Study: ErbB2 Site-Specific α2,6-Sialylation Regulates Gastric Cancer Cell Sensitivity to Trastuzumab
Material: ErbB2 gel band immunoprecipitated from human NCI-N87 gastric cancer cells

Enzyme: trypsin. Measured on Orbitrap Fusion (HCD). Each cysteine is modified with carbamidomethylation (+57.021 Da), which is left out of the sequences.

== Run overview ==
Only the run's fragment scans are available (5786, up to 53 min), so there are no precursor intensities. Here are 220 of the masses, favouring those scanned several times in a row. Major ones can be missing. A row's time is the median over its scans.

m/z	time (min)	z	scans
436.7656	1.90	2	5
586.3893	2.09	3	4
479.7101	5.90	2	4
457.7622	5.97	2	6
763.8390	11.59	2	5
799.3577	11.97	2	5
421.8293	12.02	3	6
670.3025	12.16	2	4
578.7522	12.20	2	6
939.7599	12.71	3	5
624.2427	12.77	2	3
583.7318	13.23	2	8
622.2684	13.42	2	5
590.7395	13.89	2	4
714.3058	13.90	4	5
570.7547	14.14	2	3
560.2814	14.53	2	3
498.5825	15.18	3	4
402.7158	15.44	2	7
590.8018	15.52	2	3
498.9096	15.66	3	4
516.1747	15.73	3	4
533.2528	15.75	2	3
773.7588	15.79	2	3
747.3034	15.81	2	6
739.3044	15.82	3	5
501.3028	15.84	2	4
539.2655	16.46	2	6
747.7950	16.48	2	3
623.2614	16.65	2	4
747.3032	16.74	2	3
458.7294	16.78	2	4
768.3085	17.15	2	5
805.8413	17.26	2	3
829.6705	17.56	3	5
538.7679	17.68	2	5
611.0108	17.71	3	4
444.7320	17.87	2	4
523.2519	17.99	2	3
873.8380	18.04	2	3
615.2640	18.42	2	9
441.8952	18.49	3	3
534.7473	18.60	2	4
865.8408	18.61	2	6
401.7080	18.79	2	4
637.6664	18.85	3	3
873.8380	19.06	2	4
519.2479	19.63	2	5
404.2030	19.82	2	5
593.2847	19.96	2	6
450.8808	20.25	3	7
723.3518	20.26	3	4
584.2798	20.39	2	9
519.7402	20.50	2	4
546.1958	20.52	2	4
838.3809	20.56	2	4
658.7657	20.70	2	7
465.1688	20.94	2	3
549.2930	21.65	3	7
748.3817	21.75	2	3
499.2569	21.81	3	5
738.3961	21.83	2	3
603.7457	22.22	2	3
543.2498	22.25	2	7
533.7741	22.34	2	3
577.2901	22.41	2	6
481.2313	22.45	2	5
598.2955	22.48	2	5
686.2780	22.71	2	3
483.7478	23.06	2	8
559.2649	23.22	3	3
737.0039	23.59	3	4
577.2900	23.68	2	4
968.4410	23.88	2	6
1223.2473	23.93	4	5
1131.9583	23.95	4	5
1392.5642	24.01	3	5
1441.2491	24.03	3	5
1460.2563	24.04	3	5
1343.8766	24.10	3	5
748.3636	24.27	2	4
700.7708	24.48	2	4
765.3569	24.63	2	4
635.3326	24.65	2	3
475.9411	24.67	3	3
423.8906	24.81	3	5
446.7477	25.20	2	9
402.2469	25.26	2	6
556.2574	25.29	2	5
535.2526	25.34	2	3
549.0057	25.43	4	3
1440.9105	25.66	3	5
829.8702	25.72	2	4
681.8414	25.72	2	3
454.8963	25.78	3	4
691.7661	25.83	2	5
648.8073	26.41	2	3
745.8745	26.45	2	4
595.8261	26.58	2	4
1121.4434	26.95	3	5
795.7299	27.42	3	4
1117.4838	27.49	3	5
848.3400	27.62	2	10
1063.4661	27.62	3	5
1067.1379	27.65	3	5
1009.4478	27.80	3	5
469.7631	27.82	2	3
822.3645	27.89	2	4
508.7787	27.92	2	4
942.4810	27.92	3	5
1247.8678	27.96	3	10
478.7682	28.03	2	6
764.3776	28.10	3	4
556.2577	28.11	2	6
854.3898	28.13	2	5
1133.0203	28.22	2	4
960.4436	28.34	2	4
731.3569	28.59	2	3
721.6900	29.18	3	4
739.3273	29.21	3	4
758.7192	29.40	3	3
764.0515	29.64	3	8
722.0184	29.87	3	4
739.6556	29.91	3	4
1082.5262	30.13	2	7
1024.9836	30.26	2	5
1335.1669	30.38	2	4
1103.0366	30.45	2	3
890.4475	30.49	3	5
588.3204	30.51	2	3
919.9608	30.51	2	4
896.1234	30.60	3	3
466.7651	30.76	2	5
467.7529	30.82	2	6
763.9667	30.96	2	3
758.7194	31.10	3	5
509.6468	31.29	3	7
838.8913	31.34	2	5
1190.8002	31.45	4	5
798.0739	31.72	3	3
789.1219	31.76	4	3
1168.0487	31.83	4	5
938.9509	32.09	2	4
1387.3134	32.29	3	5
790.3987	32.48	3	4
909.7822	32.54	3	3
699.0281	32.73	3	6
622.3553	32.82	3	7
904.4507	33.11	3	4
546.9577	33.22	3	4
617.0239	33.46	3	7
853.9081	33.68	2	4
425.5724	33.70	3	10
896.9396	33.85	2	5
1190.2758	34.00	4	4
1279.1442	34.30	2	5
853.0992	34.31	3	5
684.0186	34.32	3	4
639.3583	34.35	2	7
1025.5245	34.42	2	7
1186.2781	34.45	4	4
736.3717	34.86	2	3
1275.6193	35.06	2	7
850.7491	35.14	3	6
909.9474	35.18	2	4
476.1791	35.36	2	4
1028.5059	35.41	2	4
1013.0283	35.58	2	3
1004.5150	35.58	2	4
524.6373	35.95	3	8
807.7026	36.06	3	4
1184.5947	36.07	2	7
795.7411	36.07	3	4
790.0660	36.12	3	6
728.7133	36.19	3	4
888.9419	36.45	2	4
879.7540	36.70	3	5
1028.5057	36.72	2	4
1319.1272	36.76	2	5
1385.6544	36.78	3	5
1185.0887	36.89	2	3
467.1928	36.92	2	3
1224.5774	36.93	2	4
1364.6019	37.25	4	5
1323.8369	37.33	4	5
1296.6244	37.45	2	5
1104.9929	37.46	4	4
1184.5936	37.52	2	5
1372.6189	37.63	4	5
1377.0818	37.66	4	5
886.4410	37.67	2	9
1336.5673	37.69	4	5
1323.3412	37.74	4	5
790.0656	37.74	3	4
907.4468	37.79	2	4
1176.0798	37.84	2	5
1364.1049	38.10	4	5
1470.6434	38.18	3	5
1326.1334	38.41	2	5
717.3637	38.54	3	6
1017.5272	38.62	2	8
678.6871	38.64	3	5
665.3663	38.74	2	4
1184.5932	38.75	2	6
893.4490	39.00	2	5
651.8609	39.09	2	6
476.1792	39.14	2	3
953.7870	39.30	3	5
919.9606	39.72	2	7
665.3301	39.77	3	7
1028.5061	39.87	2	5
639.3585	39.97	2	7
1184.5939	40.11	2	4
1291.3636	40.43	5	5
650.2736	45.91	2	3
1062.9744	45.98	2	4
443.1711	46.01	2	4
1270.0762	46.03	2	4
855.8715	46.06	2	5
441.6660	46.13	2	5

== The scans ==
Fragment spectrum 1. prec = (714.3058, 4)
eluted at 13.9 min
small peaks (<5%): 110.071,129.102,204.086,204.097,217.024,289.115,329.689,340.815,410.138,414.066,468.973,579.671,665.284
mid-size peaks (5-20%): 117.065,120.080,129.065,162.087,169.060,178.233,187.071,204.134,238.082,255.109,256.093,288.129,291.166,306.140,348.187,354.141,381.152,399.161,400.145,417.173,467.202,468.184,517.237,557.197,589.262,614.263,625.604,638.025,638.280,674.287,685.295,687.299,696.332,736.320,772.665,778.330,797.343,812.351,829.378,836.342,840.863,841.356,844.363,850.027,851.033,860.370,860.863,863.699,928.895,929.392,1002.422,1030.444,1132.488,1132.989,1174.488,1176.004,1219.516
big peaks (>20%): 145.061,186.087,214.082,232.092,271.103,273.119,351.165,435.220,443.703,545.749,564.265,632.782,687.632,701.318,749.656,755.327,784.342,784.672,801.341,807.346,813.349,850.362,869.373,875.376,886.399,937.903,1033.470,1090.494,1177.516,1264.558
Assignments: 204.134 y2+, 291.166 y3+, 348.187 y4+, 435.220 y5+, 564.265 y6+, 701.318 y7+, 351.165 y7++, 829.378 y8+, 886.399 y9+, 443.703 y9++, 1033.470 y10+, 517.237 y10++, 1090.494 y11+, 545.749 y11++, 1177.516 y12+, 589.262 y12++, 1264.558 y13+, 632.782 y13++, 797.343 y17++, 840.863 y18++, 869.373 y19++, 937.903 y20++, 625.604 y20+++, 1030.444 y22++, 687.299 y22+++, 736.320 y23+++, 1132.488 y24++, 755.327 y24+++, 1176.004 y25++, 784.342 y25+++, 1219.516 y26++, 813.349 y26+++, 145.061 b2+, 232.092 b3+, 289.115 b4+, 417.173 b5+, 1174.488 b13+, 836.342 b27+++, 129.102 y1-H2O+, 812.351 y8-NH3+, 860.370 y19-H2O++, 860.863 y19-NH3++, 928.895 y20-H2O++, 929.392 y20-NH3++, 214.082 b3-H2O+, 271.103 b4-H2O+, 399.161 b5-H2O+, 400.145 b5-NH3+, 117.065 a2+, 204.097 a3+, 186.087 GQ internal, 255.109 SGQ-H2O internal, 273.119 SGQ internal, 354.141 HES internal, 110.071 imm H, 120.080 imm F, 784.672 y25+++ M+1, 1132.989 y24++ M+1
Leading candidate: SGSGQSSGFGQHGSGSGQSSGFGQHESGSGK
Reliability: 0.99
Alternatives: none

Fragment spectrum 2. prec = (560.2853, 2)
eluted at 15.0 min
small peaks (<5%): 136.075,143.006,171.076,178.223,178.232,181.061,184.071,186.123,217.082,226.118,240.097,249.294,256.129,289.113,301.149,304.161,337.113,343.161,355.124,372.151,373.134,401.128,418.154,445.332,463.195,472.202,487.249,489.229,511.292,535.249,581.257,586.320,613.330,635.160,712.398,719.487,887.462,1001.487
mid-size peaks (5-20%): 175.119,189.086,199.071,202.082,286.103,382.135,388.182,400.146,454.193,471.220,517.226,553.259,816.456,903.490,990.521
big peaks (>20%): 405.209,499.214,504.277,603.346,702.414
Assignments: 175.119 y1+, 304.161 y2+, 405.209 y3+, 504.277 y4+, 603.346 y5+, 702.414 y6+, 816.456 y7+, 903.490 y8+, 990.521 y9+, 217.082 b2+, 418.154 b4+, 517.226 b5+, 388.182 y3-NH3+, 487.249 y4-NH3+, 586.320 y5-NH3+, 199.071 b2-H2O+, 286.103 b3-H2O+, 400.146 b4-H2O+, 401.128 b4-NH3+, 499.214 b5-H2O+, 189.086 a2+, 489.229 a5+, 184.071 SN-H2O internal, 202.082 SN internal, 289.113 SSN internal, 301.149 SNV internal
Leading candidate: ESSNVVVTER
Reliability: 0.99
Alternatives: none

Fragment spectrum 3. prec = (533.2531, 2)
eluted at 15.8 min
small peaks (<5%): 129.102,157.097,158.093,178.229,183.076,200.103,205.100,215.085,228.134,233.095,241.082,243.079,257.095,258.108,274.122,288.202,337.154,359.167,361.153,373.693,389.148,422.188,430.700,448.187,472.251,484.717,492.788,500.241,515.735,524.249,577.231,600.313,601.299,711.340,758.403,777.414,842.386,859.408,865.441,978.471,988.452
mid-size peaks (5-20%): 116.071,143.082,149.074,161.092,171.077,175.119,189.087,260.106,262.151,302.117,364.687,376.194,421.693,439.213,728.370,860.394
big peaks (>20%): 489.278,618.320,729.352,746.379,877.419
Assignments: 175.119 y1+, 262.151 y2+, 376.194 y3+, 489.278 y4+, 618.320 y5+, 746.379 y6+, 373.693 y6++, 877.419 y7+, 439.213 y7++, 978.471 y8+, 189.087 b2+, 448.187 b4+, 577.231 b5+, 158.093 y1-NH3+, 359.167 y3-NH3+, 472.251 y4-NH3+, 600.313 y5-H2O+, 601.299 y5-NH3+, 728.370 y6-H2O+, 729.352 y6-NH3+, 364.687 y6-H2O++, 859.408 y7-H2O+, 860.394 y7-NH3+, 430.700 y7-NH3++, 171.077 b2-H2O+, 302.117 b3-H2O+, 161.092 a2+, 524.249 parent-H2O++, 205.100 TM-CO internal, 215.085 TM-H2O internal, 228.134 LN internal, 233.095 TM internal, 258.108 QE internal, 260.106 MQ internal, 361.153 TMQ internal, 389.148 MQE internal
Leading candidate: STMQELNSR
Reliability: 0.99
Alternatives: none

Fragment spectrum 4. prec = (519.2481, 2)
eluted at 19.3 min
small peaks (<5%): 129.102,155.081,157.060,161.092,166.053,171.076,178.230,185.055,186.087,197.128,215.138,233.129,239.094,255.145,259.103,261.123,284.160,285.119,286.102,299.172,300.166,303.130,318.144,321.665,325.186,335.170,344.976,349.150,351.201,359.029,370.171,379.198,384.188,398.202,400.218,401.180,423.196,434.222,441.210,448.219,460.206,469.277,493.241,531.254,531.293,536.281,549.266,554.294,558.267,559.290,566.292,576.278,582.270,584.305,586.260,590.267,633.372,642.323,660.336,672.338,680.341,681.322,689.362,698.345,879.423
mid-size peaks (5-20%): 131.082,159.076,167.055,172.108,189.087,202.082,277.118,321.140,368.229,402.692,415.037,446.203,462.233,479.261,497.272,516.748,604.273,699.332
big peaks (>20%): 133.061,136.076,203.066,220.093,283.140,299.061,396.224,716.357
Assignments: 133.061 y1+, 220.093 y2+, 321.140 y3+, 434.222 y4+, 716.357 y7+, 879.423 y8+, 159.076 b2+, 604.273 b6+, 202.082 y2-H2O+, 203.066 y2-NH3+, 303.130 y3-H2O+, 698.345 y7-H2O+, 401.180 b4-H2O+, 586.260 b6-H2O+, 131.082 a2+, 576.278 a6+, 155.081 PG internal, 161.092 TS-CO internal, 171.076 TS-H2O internal, 186.087 GQ internal, 189.087 TS internal, 197.128 IT-H2O internal, 215.138 IT internal, 233.129 YP-CO internal, 261.123 YP internal, 283.140 PGQ internal, 299.172 GQI internal, 318.144 YPG internal, 396.224 PGQI internal, 400.218 GQIT internal, 446.203 YPGQ internal, 497.272 PGQIT internal, 584.305 PGQITS internal, 136.076 imm Y
Leading candidate: SAYPGQITSN
Reliability: 0.99
Alternatives: none

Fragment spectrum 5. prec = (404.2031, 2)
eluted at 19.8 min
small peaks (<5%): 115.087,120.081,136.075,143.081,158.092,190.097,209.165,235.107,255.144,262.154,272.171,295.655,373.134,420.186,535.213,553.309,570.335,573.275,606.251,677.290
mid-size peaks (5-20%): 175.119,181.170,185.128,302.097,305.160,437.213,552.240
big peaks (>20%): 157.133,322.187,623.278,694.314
Assignments: 175.119 y1+, 322.187 y2+, 437.213 y3+, 552.240 y4+, 623.278 y5+, 694.314 y6+, 185.128 b2+, 158.092 y1-NH3+, 305.160 y2-NH3+, 420.186 y3-NH3+, 535.213 y4-NH3+, 606.251 y5-NH3+, 677.290 y6-NH3+, 157.133 a2+, 115.087 AA-CO internal, 143.081 AA internal, 302.097 ADD internal, 373.134 AADD internal, 120.081 imm F
Leading candidate: LAADDFR
Reliability: 0.99
Alternatives: none

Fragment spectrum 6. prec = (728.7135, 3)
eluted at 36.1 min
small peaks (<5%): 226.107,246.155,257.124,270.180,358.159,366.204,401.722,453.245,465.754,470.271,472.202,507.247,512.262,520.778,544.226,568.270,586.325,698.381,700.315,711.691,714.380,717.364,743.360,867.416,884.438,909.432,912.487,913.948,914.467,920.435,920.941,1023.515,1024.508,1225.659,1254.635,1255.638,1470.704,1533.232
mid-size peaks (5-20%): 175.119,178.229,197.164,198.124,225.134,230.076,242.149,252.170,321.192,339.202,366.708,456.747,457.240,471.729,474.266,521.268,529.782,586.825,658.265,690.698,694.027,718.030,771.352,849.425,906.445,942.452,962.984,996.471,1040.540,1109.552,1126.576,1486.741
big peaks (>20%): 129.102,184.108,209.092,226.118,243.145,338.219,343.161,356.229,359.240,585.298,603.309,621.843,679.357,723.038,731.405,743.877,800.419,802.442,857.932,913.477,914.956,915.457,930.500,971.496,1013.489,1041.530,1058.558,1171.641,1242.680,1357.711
Assignments: 175.119 y1+, 246.155 y2+, 359.240 y3+, 474.266 y4+, 603.309 y5+, 731.405 y6+, 366.204 y6++, 802.442 y7+, 401.722 y7++, 930.500 y8+, 465.754 y8++, 1058.558 y9+, 529.782 y9++, 1171.641 y10+, 586.325 y10++, 1242.680 y11+, 621.843 y11++, 1357.711 y12+, 679.357 y12++, 1486.741 y13+, 743.877 y13++, 800.419 y14++, 857.932 y15++, 914.956 y16++, 971.496 y17++, 690.698 y18+++, 243.145 b2+, 356.229 b3+, 470.271 b4+, 585.298 b5+, 698.381 b6+, 942.452 b8+, 471.729 b8++, 1013.489 b9+, 507.247 b9++, 1126.576 b10+, 1254.635 b11+, 457.240 y4-NH3+, 714.380 y6-NH3+, 912.487 y8-H2O+, 913.477 y8-NH3+, 456.747 y8-H2O++, 1040.540 y9-H2O+, 1041.530 y9-NH3+, 520.778 y9-H2O++, 521.268 y9-NH3++, 1225.659 y11-NH3+, 849.425 y15-NH3++, 906.445 y16-NH3++, 962.984 y17-NH3++, 225.134 b2-H2O+, 226.118 b2-NH3+, 338.219 b3-H2O+, 339.202 b3-NH3+, 453.245 b4-NH3+, 568.270 b5-NH3+, 996.471 b9-NH3+, 1109.552 b10-NH3+, 723.038 parent-NH3+++, 230.076 ND internal, 242.149 LQ internal, 257.124 QQ internal, 343.161 LND internal, 358.159 DLE internal, 472.202 NDLE internal, 586.825 y10++ M+1, 915.457 y16++ M+1, 1255.638 b11+ M+1
Leading candidate: NKLNDLEDALQQAKEDLAR
Reliability: 0.99
Alternatives: none

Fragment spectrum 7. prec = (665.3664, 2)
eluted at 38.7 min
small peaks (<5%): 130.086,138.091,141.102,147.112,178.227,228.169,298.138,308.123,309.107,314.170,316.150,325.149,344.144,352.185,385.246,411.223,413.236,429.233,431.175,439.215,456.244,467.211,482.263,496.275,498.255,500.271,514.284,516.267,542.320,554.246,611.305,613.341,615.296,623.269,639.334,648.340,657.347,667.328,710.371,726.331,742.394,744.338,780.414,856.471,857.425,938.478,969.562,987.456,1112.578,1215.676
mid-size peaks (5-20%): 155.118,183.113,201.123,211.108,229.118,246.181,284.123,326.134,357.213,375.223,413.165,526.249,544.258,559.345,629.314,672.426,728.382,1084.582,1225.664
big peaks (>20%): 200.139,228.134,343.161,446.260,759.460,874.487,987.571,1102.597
Assignments: 147.112 y1+, 246.181 y2+, 375.223 y3+, 446.260 y4+, 559.345 y5+, 672.426 y6+, 759.460 y7+, 874.487 y8+, 987.571 y9+, 1102.597 y10+, 1215.676 y11+, 228.134 b2+, 343.161 b3+, 456.244 b4+, 130.086 y1-NH3+, 228.169 y2-H2O+, 357.213 y3-H2O+, 429.233 y4-NH3+, 542.320 y5-NH3+, 856.471 y8-H2O+, 969.562 y9-H2O+, 1084.582 y10-H2O+, 211.108 b2-NH3+, 325.149 b3-H2O+, 326.134 b3-NH3+, 439.215 b4-NH3+, 554.246 b5-NH3+, 938.478 b9-NH3+, 200.139 a2+, 183.113 SI-H2O internal, 201.123 SI internal, 229.118 LD internal, 298.138 LDS-H2O internal, 314.170 IAE internal, 316.150 LDS internal, 344.144 DLD internal, 385.246 SIIA internal, 413.236 IAEV internal, 431.175 DLDS internal
Leading candidate: NLDLDSIIAEVK
Reliability: 0.99
Alternatives: none

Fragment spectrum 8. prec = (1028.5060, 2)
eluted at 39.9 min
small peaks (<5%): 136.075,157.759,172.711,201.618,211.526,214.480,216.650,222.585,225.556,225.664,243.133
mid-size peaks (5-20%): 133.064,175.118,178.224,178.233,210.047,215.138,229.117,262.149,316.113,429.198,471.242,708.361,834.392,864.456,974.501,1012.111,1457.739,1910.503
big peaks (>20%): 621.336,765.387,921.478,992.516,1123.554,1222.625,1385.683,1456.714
Assignments: 175.118 y1+, 262.149 y2+, 621.336 y5+, 708.361 y6+, 765.387 y7+, 864.456 y8+, 921.478 y9+, 992.516 y10+, 1123.554 y11+, 1222.625 y12+, 1385.683 y13+, 1456.714 y14+, 243.133 b2+, 471.242 b4+, 834.392 b7+, 974.501 y10-H2O+, 215.138 a2+, 229.117 LD internal, 316.113 DEA internal, 429.198 LDEA internal, 136.075 imm Y
Leading candidate: EILDEAYVMAGVGSPYVSR
Reliability: 0.99
Alternatives: none

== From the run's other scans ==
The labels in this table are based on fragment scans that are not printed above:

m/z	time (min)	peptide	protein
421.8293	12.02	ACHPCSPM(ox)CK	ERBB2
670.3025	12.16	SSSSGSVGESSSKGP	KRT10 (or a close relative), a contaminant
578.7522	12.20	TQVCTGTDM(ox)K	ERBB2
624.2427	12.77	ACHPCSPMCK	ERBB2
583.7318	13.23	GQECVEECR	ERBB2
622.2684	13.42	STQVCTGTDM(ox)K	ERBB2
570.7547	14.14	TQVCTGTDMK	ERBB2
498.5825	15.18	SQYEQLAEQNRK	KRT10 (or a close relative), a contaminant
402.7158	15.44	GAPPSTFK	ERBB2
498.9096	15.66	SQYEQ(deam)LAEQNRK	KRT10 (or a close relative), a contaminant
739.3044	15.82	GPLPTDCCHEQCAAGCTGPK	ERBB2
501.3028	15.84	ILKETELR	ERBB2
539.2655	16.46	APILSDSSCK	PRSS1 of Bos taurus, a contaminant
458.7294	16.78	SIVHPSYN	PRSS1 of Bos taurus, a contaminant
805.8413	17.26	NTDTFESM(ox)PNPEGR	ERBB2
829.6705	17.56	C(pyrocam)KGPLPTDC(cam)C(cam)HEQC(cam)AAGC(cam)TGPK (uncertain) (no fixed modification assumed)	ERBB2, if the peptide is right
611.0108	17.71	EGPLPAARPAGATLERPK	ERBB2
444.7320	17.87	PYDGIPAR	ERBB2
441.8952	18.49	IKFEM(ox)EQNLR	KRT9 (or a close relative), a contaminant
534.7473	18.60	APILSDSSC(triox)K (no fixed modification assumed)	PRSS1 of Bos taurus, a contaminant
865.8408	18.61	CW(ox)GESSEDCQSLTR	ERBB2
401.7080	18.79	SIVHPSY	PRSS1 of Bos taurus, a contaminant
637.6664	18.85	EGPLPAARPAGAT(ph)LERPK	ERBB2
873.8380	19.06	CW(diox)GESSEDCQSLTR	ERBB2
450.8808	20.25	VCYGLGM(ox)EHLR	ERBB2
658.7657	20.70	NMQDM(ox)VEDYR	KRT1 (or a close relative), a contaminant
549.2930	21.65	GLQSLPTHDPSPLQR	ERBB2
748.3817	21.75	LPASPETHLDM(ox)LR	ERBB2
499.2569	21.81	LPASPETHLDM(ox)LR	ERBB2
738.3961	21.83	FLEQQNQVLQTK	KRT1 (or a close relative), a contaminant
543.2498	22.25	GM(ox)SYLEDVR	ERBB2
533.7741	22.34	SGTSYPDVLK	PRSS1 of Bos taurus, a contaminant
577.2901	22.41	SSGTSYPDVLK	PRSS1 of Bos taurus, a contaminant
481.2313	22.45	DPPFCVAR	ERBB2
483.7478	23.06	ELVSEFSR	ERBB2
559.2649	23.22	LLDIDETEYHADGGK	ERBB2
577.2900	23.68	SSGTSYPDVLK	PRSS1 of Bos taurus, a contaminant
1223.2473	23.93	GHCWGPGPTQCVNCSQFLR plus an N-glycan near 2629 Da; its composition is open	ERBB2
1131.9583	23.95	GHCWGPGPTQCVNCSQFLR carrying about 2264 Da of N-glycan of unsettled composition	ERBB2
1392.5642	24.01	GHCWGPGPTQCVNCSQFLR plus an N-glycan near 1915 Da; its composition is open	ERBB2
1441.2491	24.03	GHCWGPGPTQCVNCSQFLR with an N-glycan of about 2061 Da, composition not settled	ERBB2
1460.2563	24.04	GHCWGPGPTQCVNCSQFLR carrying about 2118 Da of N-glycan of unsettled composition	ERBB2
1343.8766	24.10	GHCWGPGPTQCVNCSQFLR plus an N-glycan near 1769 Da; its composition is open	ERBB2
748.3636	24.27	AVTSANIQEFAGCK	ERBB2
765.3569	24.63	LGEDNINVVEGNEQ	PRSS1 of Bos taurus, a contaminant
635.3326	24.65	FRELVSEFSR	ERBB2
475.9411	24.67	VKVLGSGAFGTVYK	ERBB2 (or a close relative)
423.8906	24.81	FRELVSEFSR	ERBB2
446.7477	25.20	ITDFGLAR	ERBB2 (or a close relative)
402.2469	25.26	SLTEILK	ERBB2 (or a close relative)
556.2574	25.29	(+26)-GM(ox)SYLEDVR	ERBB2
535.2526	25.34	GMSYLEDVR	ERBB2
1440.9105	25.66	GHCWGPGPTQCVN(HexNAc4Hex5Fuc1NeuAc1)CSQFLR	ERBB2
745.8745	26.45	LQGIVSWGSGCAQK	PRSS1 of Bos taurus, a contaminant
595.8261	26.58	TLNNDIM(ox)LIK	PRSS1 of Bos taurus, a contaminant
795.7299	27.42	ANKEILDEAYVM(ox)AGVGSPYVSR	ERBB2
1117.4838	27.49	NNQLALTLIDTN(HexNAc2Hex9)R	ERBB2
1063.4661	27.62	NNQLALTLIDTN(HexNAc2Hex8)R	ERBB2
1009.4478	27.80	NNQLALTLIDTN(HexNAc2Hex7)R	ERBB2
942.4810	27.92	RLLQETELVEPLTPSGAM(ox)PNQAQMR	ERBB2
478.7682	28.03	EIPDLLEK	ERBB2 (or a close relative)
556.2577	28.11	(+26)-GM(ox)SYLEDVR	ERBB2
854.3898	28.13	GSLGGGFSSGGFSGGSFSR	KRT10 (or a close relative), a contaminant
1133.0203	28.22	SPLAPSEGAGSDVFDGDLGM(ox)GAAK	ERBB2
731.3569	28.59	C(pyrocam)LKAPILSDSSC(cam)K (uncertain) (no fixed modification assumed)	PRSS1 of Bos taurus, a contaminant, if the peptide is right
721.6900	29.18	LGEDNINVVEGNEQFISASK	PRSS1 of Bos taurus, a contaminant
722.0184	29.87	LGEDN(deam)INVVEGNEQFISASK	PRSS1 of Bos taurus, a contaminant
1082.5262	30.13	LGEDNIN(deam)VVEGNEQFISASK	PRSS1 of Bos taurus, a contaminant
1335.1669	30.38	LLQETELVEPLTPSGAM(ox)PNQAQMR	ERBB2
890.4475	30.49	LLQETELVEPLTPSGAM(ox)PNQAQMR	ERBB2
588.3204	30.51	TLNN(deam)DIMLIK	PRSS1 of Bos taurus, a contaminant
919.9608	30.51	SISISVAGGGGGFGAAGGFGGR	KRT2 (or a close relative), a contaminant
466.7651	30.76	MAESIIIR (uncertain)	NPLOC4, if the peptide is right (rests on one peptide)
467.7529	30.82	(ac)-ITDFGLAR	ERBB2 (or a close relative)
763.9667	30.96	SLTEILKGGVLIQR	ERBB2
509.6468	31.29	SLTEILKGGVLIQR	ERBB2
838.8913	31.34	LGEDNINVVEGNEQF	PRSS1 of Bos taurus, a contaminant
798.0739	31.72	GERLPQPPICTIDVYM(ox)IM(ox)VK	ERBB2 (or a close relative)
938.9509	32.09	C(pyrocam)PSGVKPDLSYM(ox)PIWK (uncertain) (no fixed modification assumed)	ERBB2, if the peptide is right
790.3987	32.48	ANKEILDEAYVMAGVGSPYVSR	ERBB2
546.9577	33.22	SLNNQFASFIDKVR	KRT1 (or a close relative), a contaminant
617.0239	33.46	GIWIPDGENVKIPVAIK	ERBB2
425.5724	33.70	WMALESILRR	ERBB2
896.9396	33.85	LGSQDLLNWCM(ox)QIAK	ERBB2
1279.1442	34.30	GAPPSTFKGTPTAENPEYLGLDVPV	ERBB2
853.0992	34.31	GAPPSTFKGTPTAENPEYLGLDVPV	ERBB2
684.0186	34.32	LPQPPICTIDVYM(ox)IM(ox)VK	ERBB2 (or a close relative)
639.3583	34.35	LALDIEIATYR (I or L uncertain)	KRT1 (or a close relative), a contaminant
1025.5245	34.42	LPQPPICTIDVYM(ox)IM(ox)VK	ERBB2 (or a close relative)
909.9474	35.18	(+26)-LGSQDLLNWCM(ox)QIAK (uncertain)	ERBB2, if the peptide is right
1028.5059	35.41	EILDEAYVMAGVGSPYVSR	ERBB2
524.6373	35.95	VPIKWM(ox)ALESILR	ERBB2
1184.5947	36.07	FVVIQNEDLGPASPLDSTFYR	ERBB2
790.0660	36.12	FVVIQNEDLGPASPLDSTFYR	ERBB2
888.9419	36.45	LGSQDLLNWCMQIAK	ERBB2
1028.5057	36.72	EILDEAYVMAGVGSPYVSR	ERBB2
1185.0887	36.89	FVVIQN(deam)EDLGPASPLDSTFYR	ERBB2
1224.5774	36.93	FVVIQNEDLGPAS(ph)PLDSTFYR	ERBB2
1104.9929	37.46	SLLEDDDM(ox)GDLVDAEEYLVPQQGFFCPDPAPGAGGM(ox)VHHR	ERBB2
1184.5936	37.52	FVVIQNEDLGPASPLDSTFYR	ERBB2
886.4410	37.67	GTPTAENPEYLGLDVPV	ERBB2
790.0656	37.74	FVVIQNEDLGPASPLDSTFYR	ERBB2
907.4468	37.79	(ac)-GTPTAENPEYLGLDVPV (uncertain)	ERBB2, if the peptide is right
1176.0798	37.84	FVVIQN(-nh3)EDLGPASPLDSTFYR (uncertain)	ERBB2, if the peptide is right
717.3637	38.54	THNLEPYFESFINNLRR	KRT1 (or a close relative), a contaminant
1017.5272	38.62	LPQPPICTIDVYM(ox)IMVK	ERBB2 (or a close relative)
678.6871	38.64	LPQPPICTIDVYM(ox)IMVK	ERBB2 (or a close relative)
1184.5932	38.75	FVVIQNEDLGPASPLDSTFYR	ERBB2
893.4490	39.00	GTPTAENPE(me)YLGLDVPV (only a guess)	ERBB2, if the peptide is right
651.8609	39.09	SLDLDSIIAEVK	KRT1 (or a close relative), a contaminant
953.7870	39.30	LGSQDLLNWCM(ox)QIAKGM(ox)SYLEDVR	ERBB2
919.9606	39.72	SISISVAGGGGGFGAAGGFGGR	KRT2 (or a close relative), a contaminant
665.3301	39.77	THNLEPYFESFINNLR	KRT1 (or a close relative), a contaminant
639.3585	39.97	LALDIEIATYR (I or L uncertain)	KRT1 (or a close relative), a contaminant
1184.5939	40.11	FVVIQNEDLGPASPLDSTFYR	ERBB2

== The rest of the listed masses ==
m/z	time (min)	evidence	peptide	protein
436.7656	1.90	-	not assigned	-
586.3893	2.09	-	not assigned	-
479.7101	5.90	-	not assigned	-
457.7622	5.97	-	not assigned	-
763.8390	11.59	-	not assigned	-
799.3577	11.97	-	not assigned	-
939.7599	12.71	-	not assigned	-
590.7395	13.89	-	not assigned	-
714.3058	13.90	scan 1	SGSGQSSGFGQHGSGSGQSSGFGQHESGSGK	FLG2, a contaminant
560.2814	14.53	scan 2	ESSNVVVTER	DSG1, a contaminant
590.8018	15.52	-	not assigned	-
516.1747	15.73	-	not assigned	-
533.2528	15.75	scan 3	STMQELNSR	KRT9 (or a close relative), a contaminant
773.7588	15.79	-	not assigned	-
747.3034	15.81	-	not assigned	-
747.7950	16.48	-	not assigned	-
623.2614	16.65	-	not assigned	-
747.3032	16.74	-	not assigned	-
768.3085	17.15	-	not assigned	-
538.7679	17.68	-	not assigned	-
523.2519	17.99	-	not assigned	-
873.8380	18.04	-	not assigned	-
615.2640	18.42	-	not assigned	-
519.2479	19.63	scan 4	SAYPGQITSN	PRSS1 of Bos taurus, a contaminant
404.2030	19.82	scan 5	LAADDFR	KRT10 (or a close relative), a contaminant
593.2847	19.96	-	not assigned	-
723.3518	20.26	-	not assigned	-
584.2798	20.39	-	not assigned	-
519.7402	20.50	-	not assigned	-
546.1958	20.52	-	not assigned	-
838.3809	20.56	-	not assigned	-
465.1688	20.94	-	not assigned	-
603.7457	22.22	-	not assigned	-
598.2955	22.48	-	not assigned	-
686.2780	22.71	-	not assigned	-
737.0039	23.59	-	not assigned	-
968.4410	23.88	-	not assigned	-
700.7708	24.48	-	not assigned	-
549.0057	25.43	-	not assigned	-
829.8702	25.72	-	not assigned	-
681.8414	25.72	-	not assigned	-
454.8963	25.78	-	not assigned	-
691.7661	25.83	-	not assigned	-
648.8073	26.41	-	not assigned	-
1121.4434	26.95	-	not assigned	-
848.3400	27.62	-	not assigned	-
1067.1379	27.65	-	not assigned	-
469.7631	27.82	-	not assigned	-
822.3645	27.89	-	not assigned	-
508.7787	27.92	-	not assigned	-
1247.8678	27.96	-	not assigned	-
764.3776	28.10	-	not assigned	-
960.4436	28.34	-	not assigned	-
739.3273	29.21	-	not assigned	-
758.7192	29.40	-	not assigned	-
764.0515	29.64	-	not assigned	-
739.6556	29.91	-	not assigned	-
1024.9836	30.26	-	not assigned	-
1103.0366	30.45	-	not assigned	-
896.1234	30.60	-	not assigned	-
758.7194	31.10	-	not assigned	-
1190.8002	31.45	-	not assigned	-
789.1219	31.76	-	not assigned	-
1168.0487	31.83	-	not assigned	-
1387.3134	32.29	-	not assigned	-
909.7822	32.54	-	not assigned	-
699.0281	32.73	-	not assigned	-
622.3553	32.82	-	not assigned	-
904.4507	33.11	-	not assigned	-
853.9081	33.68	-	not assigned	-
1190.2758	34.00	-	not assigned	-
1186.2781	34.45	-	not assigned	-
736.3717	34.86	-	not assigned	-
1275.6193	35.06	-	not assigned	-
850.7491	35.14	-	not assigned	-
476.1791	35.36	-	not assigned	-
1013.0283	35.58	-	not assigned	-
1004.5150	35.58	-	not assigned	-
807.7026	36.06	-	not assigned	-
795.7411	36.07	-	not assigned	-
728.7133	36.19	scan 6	NKLNDLEDALQQAKEDLAR	KRT1 (or a close relative), a contaminant
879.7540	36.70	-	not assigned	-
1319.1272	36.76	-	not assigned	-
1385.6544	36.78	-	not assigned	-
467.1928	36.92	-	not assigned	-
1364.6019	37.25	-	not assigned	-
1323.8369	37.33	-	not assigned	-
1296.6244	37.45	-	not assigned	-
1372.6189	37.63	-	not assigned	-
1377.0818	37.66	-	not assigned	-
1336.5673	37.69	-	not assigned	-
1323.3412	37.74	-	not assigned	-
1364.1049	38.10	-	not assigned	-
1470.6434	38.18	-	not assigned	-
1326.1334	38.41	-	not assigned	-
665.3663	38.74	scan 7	NLDLDSIIAEVK	KRT2 (or a close relative), a contaminant
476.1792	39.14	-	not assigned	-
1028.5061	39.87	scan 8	EILDEAYVMAGVGSPYVSR	ERBB2
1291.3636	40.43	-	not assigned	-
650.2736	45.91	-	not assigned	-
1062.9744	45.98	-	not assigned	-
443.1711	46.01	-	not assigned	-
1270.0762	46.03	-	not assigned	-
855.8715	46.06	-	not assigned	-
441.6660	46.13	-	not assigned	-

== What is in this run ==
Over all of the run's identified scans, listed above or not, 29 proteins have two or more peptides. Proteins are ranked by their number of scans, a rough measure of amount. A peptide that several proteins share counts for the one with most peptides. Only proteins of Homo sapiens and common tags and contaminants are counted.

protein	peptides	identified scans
Receptor tyrosine-protein kinase erbB-2 (ERBB2, P04626)	181	896
Serine protease 1 (PRSS1, P00760, Bos taurus), a common contaminant	68	274
Keratin, type II cytoskeletal 1 (KRT1, P04264), a common contaminant	65	183
Keratin, type I cytoskeletal 10 (KRT10, P13645), a common contaminant	48	153
Keratin, type II cytoskeletal 2 epidermal (KRT2, P35908), a common contaminant	42	86
Keratin, type I cytoskeletal 9 (KRT9, P35527), a common contaminant	26	61
Keratin, type II cytoskeletal 5 (KRT5, P13647), a common contaminant	20	24
Clathrin heavy chain 1 (CLTC, Q00610)	14	15
Keratin, type I cytoskeletal 16 (KRT16, P08779), a common contaminant	11	12
Keratin, type II cytoskeletal 6A (KRT6A, P02538), a common contaminant	10	11
Filaggrin-2 (FLG2, Q5D862), a common contaminant	7	11
Keratin, type I cytoskeletal 14 (KRT14, P02533), a common contaminant	6	8
Ubiquitin-ribosomal protein eL40 fusion protein (UBA52, P62987) (or a close relative)	6	6
Desmoplakin (DSP, P15924)	5	5
Junction plakoglobin (JUP, P14923)	5	5
Probable ATP-dependent RNA helicase DDX60 (DDX60, Q8IY21)	5	5
Glycogen debranching enzyme (AGL, P35573)	4	4
Hornerin (HRNR, Q86YZ3), a common contaminant	3	4
Actin, cytoplasmic 2 (ACTG1, P63261) (or a close relative)	3	3
Keratin, type II cytoskeletal 78 (KRT78, Q8N1N4), a common contaminant	3	3
SWI/SNF complex subunit SMARCC2 (SMARCC2, Q8TAQ2)	3	3
Keratinocyte proline-rich protein (KPRP, Q5T749), a common contaminant	3	3
Desmoglein-1 (DSG1, Q02413), a common contaminant	3	3
Albumin (ALB, P02769, Bos taurus), a common contaminant	3	3
Epidermal growth factor receptor (EGFR, P00533)	2	2
Eukaryotic translation initiation factor 3 subunit A (EIF3A, Q14152)	2	2
Glyceraldehyde-3-phosphate dehydrogenase (GAPDH, P04406)	2	2
Plexin-B2 (PLXNB2, O15031)	2	2
Keratin, type II cytoskeletal 1b (KRT77, Q7Z794), a common contaminant	2	2